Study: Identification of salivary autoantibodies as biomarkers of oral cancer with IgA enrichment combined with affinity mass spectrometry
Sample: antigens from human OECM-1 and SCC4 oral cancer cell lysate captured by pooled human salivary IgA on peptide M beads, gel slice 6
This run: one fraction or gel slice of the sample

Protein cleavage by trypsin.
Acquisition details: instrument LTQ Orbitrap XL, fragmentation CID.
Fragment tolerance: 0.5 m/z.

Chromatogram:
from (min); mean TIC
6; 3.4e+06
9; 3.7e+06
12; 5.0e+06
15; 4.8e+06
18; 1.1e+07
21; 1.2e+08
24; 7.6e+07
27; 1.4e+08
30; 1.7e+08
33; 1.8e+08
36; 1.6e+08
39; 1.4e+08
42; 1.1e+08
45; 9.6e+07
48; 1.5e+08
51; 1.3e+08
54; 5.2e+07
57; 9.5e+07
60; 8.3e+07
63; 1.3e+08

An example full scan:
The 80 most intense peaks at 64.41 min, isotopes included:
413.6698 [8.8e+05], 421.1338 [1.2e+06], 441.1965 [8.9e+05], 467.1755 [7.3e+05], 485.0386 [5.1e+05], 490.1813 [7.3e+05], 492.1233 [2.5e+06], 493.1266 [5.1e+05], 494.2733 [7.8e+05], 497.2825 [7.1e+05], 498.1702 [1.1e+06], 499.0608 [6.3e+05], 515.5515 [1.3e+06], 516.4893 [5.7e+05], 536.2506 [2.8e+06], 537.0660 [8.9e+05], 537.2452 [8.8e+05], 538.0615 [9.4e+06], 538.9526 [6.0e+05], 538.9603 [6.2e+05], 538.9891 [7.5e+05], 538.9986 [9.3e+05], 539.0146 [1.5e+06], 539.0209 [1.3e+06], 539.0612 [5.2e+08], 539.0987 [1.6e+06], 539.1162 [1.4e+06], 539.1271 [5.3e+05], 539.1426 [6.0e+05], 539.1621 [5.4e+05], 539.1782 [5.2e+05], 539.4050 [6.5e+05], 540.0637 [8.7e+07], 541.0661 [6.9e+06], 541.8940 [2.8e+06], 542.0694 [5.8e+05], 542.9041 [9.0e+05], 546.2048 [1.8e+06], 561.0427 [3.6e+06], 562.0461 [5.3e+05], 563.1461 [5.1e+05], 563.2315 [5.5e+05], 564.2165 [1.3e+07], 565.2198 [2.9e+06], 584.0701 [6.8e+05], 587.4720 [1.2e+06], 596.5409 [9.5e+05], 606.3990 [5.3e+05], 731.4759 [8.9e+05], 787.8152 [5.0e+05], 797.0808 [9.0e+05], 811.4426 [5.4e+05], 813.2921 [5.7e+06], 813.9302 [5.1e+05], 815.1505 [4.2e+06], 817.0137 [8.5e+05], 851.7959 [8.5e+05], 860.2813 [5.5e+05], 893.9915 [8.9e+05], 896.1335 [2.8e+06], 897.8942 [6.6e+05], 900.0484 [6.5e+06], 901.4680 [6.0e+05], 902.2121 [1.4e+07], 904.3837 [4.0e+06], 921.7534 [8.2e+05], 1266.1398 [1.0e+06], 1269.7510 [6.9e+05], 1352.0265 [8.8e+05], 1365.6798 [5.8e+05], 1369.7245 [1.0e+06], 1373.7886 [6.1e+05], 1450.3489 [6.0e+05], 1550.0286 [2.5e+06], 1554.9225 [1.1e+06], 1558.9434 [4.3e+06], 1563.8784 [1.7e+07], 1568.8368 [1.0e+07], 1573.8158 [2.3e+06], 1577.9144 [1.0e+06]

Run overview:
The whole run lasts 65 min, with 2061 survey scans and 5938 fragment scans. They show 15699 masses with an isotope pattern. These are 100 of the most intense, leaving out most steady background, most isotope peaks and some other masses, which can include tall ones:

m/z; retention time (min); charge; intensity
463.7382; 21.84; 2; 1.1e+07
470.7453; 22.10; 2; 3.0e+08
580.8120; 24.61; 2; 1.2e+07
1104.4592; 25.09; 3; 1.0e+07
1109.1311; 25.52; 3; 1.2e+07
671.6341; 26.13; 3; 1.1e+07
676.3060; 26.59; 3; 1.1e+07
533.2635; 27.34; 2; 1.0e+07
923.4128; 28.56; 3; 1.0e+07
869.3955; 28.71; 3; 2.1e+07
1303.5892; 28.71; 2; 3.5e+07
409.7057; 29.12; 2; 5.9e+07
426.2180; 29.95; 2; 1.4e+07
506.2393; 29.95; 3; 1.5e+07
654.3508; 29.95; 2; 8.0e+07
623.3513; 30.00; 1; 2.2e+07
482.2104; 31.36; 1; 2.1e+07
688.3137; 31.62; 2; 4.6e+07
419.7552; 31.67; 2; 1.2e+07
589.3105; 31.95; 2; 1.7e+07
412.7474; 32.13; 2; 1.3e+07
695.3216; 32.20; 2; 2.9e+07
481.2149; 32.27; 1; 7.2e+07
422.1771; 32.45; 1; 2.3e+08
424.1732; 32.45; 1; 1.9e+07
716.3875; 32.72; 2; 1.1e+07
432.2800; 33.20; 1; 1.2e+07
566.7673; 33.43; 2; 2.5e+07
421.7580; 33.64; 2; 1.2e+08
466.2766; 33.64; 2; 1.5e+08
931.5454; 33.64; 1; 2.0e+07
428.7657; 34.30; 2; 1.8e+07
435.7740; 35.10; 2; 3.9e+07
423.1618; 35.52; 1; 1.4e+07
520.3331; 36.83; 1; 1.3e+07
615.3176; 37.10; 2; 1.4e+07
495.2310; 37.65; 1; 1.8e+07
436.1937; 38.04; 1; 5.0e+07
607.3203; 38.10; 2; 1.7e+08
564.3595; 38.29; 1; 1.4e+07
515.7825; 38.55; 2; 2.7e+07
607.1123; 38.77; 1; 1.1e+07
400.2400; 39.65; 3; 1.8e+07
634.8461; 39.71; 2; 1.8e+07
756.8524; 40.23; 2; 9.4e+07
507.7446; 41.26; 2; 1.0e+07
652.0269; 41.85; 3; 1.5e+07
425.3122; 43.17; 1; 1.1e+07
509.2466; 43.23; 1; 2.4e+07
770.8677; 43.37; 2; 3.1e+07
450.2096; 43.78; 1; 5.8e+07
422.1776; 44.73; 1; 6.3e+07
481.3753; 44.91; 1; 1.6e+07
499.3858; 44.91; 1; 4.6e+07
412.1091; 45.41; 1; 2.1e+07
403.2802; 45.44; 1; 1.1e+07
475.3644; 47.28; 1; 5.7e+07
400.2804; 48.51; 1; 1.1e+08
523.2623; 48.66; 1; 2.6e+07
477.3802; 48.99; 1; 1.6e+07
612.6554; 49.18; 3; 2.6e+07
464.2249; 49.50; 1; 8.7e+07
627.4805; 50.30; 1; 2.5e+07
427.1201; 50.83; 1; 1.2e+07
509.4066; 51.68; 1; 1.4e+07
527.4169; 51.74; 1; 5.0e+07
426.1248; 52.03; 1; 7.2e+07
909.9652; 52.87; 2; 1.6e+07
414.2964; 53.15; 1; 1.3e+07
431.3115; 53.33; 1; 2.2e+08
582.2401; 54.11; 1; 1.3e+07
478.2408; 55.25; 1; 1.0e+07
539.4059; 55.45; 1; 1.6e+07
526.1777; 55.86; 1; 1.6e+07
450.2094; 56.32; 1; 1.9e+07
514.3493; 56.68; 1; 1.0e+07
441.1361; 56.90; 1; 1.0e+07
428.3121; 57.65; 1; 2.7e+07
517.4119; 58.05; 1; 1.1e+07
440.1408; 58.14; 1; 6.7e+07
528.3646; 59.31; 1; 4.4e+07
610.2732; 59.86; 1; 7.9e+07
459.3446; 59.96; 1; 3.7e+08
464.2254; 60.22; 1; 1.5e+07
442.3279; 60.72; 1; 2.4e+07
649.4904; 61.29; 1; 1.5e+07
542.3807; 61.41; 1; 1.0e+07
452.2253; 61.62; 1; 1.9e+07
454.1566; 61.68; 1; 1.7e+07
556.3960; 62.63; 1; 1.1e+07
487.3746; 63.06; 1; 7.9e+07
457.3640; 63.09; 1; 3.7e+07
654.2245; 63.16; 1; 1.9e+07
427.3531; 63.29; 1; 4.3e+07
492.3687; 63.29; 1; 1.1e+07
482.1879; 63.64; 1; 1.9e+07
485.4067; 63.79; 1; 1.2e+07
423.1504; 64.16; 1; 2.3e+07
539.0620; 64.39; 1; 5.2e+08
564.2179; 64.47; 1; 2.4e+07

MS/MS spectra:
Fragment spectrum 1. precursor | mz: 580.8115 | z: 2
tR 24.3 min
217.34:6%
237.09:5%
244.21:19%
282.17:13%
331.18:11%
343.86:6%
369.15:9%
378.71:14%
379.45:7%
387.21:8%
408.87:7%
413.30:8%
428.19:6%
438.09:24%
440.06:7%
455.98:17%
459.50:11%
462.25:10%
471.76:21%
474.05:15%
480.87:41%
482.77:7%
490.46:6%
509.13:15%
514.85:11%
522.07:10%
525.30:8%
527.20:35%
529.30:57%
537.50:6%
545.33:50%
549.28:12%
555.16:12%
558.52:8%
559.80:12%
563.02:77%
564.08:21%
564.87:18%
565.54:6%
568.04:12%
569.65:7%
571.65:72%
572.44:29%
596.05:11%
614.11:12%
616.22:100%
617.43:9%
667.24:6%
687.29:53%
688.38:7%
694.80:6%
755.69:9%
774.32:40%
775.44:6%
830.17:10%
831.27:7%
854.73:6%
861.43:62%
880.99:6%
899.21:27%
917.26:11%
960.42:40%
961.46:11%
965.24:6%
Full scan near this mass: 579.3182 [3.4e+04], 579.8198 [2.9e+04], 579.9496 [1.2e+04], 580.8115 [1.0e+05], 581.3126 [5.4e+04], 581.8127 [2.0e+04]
Fragment ions: 490.46 (y4); 244.21 (b3); 331.18 (b4); 459.50 (y8²⁺ or b5); 571.65 (precursor-H2O²⁺)
Likeliest peptide: VSGSQIVDIDK [fair]

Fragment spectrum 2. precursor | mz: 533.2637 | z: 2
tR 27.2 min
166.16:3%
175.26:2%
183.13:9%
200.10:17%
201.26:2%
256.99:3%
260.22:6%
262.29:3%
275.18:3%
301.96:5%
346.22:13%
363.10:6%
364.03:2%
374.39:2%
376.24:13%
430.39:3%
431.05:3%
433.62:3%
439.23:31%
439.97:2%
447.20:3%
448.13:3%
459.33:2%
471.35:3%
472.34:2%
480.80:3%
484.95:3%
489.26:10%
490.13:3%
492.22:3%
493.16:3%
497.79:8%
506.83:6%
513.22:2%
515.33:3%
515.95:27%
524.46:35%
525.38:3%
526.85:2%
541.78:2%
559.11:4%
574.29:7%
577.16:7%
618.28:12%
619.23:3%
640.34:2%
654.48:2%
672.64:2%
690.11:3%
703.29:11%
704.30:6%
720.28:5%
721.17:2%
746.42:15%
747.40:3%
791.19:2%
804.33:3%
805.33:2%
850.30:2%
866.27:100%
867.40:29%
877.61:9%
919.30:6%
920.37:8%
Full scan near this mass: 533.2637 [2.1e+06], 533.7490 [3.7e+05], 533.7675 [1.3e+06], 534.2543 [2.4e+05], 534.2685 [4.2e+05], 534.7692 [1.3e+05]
Fragment ions: 275.18 (y2); 346.22 (y3); 459.33 (y4); 574.29 (y5); 703.29 (y6); 866.27 (y7); 497.79 (y8²⁺); 200.10 (b2); 363.10 (b3); 492.22 (b4); 720.28 (b6); 919.30 (b8); 183.13 (b2-NH3); 524.46 (precursor-H2O²⁺); 364.03 (b3 13C); 704.30 (y6 13C); 721.17 (b6 13C); 867.40 (y7 13C)
Likeliest peptide: AQYEDIAQK [firm]

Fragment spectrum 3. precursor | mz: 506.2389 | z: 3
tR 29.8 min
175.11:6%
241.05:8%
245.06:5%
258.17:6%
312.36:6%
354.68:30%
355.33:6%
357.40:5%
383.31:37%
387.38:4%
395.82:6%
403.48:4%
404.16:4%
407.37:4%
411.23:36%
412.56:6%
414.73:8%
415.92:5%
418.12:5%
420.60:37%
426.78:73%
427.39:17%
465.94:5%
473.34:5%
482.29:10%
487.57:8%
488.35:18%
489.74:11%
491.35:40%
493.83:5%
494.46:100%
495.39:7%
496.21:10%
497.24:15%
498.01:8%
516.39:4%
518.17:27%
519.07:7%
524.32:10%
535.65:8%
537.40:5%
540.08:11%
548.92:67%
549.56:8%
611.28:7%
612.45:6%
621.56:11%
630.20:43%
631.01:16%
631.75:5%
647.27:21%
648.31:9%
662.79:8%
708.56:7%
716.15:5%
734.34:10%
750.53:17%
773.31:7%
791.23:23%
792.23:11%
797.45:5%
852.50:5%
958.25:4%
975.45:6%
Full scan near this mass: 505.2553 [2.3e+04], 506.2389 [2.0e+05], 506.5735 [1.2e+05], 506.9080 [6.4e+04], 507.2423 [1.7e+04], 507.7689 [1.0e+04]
Fragment ions: 175.11 (y1); 312.36 (y2); 411.23 (y3); 524.32 (y4); 611.28 (y5); 708.56 (y6); 354.68 (y6²⁺); 383.31 (y7²⁺); 852.50 (y8); 426.78 (y8²⁺); 491.35 (y9²⁺); 548.92 (y10²⁺); 630.20 (y11²⁺); 420.60 (y11³⁺); 258.17 (b2); 497.24 (b9²⁺); 482.29 (y9-H2O²⁺); 241.05 (b2-NH3); 404.16 (b3-NH3); 518.17 (b4-H2O); 647.27 (b5-H2O); 734.34 (b6-H2O); 791.23 (b7-H2O); 488.35 (b9-H2O²⁺); 662.79 (b12-H2O²⁺); 519.07 (b4-H2O 13C); 648.31 (b5-H2O 13C); 792.23 (b7-H2O 13C)
Likeliest peptide: QEYDESGPSIVHR [firm]

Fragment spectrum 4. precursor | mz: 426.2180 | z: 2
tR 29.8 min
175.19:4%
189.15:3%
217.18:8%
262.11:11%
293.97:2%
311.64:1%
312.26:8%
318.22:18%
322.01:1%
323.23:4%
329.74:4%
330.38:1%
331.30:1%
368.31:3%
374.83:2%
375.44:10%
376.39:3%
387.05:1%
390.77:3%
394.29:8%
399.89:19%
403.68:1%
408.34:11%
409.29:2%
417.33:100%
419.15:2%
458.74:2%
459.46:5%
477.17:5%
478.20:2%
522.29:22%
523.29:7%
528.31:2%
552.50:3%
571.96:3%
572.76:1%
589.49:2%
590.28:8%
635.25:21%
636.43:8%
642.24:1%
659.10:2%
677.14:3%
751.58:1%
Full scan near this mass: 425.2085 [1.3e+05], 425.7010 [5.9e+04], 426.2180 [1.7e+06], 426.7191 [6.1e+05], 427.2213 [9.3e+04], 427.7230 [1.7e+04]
Fragment ions: 175.19 (y1); 262.11 (y2); 375.44 (y3); 522.29 (y4); 635.25 (y5); 318.22 (y5²⁺); 217.18 (b2); 477.17 (b4); 590.28 (b5); 677.14 (b6); 312.26 (b3-H2O); 189.15 (a2); 417.33 (precursor-H2O²⁺); 376.39 (y3 13C); 478.20 (b4 13C); 523.29 (y4 13C); 636.43 (y5 13C)
Likeliest peptide: DTLM[Oxidation]ISR [firm]

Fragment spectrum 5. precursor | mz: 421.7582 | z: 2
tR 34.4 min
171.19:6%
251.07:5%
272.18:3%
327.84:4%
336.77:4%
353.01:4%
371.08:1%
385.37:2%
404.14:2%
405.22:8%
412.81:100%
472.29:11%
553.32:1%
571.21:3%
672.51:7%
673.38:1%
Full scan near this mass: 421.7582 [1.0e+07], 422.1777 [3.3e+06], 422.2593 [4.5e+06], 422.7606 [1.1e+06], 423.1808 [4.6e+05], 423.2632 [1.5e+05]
Fragment ions: 385.37 (y3); 472.29 (y4); 672.51 (y6); 336.77 (y6²⁺); 171.19 (b2); 327.84 (y6-H2O²⁺); 412.81 (precursor-H2O²⁺); 673.38 (y6 13C)
Likeliest peptide: VATVSLPR [firm]

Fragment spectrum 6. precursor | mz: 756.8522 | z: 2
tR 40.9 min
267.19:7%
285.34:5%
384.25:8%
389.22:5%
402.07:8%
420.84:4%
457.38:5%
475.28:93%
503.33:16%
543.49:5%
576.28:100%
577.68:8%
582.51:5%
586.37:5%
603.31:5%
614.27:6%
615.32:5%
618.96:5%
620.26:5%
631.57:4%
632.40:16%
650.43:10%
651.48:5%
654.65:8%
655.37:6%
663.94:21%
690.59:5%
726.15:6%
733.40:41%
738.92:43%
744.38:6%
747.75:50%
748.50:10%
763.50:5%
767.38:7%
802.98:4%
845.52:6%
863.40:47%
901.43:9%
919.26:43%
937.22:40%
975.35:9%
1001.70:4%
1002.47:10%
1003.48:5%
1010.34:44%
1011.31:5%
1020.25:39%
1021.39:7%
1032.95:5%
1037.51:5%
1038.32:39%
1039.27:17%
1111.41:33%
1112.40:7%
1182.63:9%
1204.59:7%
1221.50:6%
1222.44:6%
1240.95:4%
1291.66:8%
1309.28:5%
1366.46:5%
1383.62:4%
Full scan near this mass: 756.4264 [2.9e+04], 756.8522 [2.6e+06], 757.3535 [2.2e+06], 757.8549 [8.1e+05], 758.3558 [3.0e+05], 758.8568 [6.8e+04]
Fragment ions: 475.28 (y5); 576.28 (y6); 863.40 (y8); 1010.34 (y9); 1111.41 (y10); 1182.63 (y11); 620.26 (y12²⁺); 663.94 (y13²⁺); 402.07 (b5); 503.33 (b6); 650.43 (b7); 937.22 (b9); 1038.32 (b10); 1222.44 (b12); 1366.46 (b14); 744.38 (y7-H2O); 845.52 (y8-H2O); 1221.50 (y12-H2O); 384.25 (b5-H2O); 632.40 (b7-H2O); 733.40 (b8-H2O); 919.26 (b9-H2O); 1204.59 (b12-H2O); 1291.66 (b13-H2O); 747.75 (precursor-H2O²⁺); 651.48 (b7 13C); 1011.31 (y9 13C); 1039.27 (b10 13C); 1112.40 (y10 13C)
Likeliest peptide: DASGATFTWTPSSGK [firm]

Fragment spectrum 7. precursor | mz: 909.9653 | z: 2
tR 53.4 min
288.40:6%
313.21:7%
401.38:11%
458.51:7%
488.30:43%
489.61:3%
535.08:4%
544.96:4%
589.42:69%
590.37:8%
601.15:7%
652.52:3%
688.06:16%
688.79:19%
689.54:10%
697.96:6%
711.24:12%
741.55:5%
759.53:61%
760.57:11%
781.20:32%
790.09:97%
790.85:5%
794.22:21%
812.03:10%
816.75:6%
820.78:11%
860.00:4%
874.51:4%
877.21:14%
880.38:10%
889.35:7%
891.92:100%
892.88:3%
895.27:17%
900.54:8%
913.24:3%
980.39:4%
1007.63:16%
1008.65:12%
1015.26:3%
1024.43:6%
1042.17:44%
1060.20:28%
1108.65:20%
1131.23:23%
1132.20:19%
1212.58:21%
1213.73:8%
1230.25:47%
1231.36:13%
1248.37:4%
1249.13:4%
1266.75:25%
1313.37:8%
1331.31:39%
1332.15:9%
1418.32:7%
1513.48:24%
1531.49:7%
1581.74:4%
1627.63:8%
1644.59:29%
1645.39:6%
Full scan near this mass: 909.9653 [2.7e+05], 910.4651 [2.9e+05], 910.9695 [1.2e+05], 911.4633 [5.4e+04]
Fragment ions: 288.40 (y2); 401.38 (y3); 488.30 (y4); 589.42 (y5); 759.53 (y7); 1007.63 (y9); 1108.65 (y10); 1266.75 (y12); 697.96 (y13²⁺); 790.09 (y15²⁺); 711.24 (b7); 913.24 (b9); 1060.20 (b10); 1131.23 (b11); 1230.25 (b12); 1331.31 (b13); 1531.49 (b15); 1644.59 (b16); 889.35 (y8-NH3); 535.08 (b5-H2O); 794.22 (b8-H2O); 895.27 (b9-H2O); 1212.58 (b12-H2O); 1627.63 (b16-NH3); 590.37 (y5 13C); 760.57 (y7 13C); 1008.65 (y9 13C); 1132.20 (b11 13C); 1213.73 (b12-H2O 13C); 1231.36 (b12 13C); 1332.15 (b13 13C); 1645.39 (b16 13C)
Likeliest peptide: [Gln->pyro-Glu]-QEPSQGTTTFAVTSILR [firm]

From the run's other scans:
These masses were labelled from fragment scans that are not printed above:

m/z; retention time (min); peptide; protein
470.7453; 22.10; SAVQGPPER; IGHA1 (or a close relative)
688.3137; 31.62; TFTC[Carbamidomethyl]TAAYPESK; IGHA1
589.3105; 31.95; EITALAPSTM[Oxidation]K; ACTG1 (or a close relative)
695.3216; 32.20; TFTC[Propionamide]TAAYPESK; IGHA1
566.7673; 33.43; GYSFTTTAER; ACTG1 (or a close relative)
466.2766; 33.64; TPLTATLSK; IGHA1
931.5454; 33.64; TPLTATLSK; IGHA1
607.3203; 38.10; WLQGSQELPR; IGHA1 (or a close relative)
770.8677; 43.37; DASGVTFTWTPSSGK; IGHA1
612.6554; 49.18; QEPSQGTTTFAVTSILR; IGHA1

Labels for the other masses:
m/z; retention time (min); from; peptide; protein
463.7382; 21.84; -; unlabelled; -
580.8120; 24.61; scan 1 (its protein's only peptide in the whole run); VSGSQIVDIDK (uncertain); GABARAPL2, if the peptide is right (rests on one peptide)
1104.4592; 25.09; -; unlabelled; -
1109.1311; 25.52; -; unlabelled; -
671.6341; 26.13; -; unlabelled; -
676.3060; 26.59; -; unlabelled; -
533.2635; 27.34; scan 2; AQYEDIAQK; KRT1 (or a close relative), a contaminant
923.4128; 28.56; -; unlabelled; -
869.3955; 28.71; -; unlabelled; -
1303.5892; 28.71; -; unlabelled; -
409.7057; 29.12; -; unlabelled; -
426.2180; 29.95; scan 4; DTLM[Oxidation]ISR; Immunoglobulin gamma-1 heavy chain (P0DOX5) (or a close relative)
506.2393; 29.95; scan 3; QEYDESGPSIVHR; ACTG1 (or a close relative)
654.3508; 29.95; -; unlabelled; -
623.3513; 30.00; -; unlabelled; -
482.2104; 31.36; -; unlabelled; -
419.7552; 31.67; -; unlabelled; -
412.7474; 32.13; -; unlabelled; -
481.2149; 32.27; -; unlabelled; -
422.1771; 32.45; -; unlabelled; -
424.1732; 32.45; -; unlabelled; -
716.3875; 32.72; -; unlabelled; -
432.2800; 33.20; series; likely a PEG-type polymer or detergent, in a series 44.026 Da apart in neutral mass; -
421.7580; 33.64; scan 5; VATVSLPR; Trypsin (P00761) of Sus scrofa, a contaminant
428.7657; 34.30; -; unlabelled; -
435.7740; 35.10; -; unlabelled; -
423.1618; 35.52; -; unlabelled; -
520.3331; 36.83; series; likely a PEG-type polymer or detergent, in a series 44.026 Da apart in neutral mass; -
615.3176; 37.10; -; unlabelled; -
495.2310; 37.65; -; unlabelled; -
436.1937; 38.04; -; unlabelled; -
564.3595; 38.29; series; likely a PEG-type polymer or detergent, in a series 44.026 Da apart in neutral mass; -
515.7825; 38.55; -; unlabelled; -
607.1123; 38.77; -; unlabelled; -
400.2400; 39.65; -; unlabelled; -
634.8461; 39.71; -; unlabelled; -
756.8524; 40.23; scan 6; DASGATFTWTPSSGK; Immunoglobulin alpha-2 heavy chain (P0DOX2) (or a close relative)
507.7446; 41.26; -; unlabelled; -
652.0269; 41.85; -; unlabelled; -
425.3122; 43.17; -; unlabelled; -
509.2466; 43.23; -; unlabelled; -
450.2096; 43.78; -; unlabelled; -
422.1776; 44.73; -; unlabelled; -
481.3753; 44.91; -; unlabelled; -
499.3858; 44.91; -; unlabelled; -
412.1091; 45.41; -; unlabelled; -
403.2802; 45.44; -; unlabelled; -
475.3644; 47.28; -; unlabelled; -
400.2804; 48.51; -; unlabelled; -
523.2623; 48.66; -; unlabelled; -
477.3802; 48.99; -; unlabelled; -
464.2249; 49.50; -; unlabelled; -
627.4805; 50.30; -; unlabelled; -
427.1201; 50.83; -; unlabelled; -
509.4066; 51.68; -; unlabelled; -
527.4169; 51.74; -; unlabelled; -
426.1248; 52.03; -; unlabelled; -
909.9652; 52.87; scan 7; [Gln->pyro-Glu]-QEPSQGTTTFAVTSILR; IGHA1
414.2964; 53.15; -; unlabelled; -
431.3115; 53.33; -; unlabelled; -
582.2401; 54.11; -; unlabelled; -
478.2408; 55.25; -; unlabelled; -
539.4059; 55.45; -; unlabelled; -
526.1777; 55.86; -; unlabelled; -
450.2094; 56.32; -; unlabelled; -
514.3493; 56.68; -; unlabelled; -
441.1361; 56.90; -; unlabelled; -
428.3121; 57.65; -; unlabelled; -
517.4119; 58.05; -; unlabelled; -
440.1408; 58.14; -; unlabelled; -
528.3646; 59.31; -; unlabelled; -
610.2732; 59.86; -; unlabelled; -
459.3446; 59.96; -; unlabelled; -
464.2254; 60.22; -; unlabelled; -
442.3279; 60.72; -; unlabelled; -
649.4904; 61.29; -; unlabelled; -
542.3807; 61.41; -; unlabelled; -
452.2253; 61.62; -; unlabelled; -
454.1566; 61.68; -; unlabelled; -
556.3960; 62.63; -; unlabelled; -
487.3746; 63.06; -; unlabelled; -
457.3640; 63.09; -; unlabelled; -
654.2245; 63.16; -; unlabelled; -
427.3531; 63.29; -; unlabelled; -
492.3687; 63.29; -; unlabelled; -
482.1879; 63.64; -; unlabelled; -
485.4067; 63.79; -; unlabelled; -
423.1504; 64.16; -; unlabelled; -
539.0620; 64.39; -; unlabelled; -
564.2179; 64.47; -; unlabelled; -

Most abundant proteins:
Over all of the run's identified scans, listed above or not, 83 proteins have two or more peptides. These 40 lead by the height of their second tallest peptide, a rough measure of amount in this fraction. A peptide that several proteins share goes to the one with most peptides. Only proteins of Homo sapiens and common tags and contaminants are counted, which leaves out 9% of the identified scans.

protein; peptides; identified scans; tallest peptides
Immunoglobulin heavy constant alpha 1 (IGHA1, P01876); 24; 324; 3.0e+08 1.7e+08 1.5e+08
Trypsin (P00761, Sus scrofa), a common contaminant; 5; 27; 1.2e+08 4.1e+07 6.4e+06
Actin, cytoplasmic 2 (ACTG1, P63261); 21; 97; 3.6e+07 2.5e+07 1.7e+07
Immunoglobulin alpha-2 heavy chain (P0DOX2); 22; 123; 9.4e+07 9.3e+06 8.7e+06
Keratin, type I cytoskeletal 10 (KRT10, P13645), a common contaminant; 31; 86; 9.3e+06 8.7e+06 8.2e+06
Immunoglobulin gamma-1 heavy chain (P0DOX5); 13; 50; 1.4e+07 8.6e+06 6.9e+06
Polymeric immunoglobulin receptor (PIGR, P01833); 30; 109; 8.8e+06 8.4e+06 7.6e+06
Keratin, type II cytoskeletal 1 (KRT1, P04264), a common contaminant; 37; 98; 1.0e+07 8.0e+06 7.9e+06
Keratin, type I cytoskeletal 9 (KRT9, P35527), a common contaminant; 16; 36; 1.4e+07 5.0e+06 4.7e+06
Hemoglobin subunit beta (HBB, P68871); 11; 31; 8.3e+06 3.7e+06 2.5e+06
Alpha-1-antitrypsin (SERPINA1, P01009); 15; 35; 5.0e+06 3.5e+06 2.9e+06
6-phosphogluconate dehydrogenase, decarboxylating (PGD, P52209); 15; 34; 3.6e+06 2.7e+06 2.3e+06
Keratin, type II cytoskeletal 2 epidermal (KRT2, P35908), a common contaminant; 24; 53; 2.5e+06 2.5e+06 1.5e+06
Hemoglobin subunit alpha (HBA1, P69905); 6; 15; 2.5e+06 2.3e+06 1.4e+06
Immunoglobulin heavy variable 3-7 (IGHV3-7, P01780); 4; 11; 4.3e+06 1.9e+06 1.5e+06
Keratin, type II cytoskeletal 5 (KRT5, P13647), a common contaminant; 13; 24; 1.9e+06 1.4e+06 1.2e+06
Keratin, type I cytoskeletal 14 (KRT14, P02533), a common contaminant; 15; 33; 1.4e+06 1.3e+06 9.2e+05
BPI fold-containing family B member 1 (BPIFB1, Q8TDL5); 15; 32; 1.3e+06 1.3e+06 1.2e+06
Immunoglobulin heavy variable 4-34 (IGHV4-34, P06331) (or a close relative); 4; 13; 2.4e+06 1.2e+06 5.8e+05
BPI fold-containing family B member 2 (BPIFB2, Q8N4F0); 6; 13; 2.7e+06 1.1e+06 7.9e+05
Immunoglobulin heavy constant gamma 3 (IGHG3, P01860); 4; 18; 2.9e+06 9.2e+05 7.6e+05
Keratin, type I cytoskeletal 13 (KRT13, P13646), a common contaminant; 11; 19; 1.1e+06 9.0e+05 7.7e+05
Pyruvate kinase PKM (PKM, P14618); 11; 22; 8.8e+05 8.6e+05 7.3e+05
Immunoglobulin heavy variable 3-64D (IGHV3-64D, A0A0J9YX35); 3; 9; 8.6e+05 8.1e+05 5.6e+05
Albumin (ALB, P02768); 13; 26; 1.2e+06 7.8e+05 6.1e+05
Immunoglobulin heavy variable 3-30-3 (IGHV3-30-3, P0DP02) (or a close relative); 2; 9; 6.3e+06 7.7e+05
Carbonic anhydrase 6 (CA6, P23280); 5; 12; 2.9e+06 6.8e+05 6.0e+05
Immunoglobulin heavy constant mu (IGHM, P01871); 10; 17; 9.2e+05 6.4e+05 4.9e+05
L-lactate dehydrogenase A chain (LDHA, P00338); 4; 8; 6.6e+05 6.1e+05 3.0e+05
Alpha-S2-casein (CSN1S2, P02663, Bos taurus), a common contaminant; 5; 9; 1.2e+06 5.7e+05 3.6e+05
Beta-lactoglobulin (LGB, P02754, Bos taurus), a common contaminant; 4; 7; 6.3e+05 5.3e+05 1.9e+05
Immunoglobulin kappa light chain (P0DOX7) (or a close relative); 5; 21; 8.0e+05 4.6e+05 3.8e+05
Actin-related protein 3 (ACTR3, P61158); 4; 6; 7.1e+05 4.4e+05 2.5e+05
Alpha-S1-casein (CSN1S1, P02662, Bos taurus), a common contaminant; 5; 11; 4.6e+05 3.9e+05 2.8e+05
Immunoglobulin heavy variable 3-15 (IGHV3-15, A0A0B4J1V0); 3; 12; 5.0e+05 3.5e+05 1.6e+05
Neutrophil defensin 3 (DEFA3, P59666) (or a close relative); 2; 3; 4.6e+05 3.5e+05
Immunoglobulin heavy variable 5-51 (IGHV5-51, A0A0C4DH38); 4; 7; 3.5e+06 3.3e+05 2.7e+05
Immunoglobulin lambda constant 2 (IGLC2, P0DOY2) (or a close relative); 2; 6; 2.7e+06 3.0e+05
Immunoglobulin heavy constant gamma 2 (IGHG2, P01859); 4; 14; 4.6e+06 2.7e+05 1.9e+05
Fibrinogen beta chain (FGB, P02675); 4; 6; 3.7e+05 2.7e+05 2.7e+05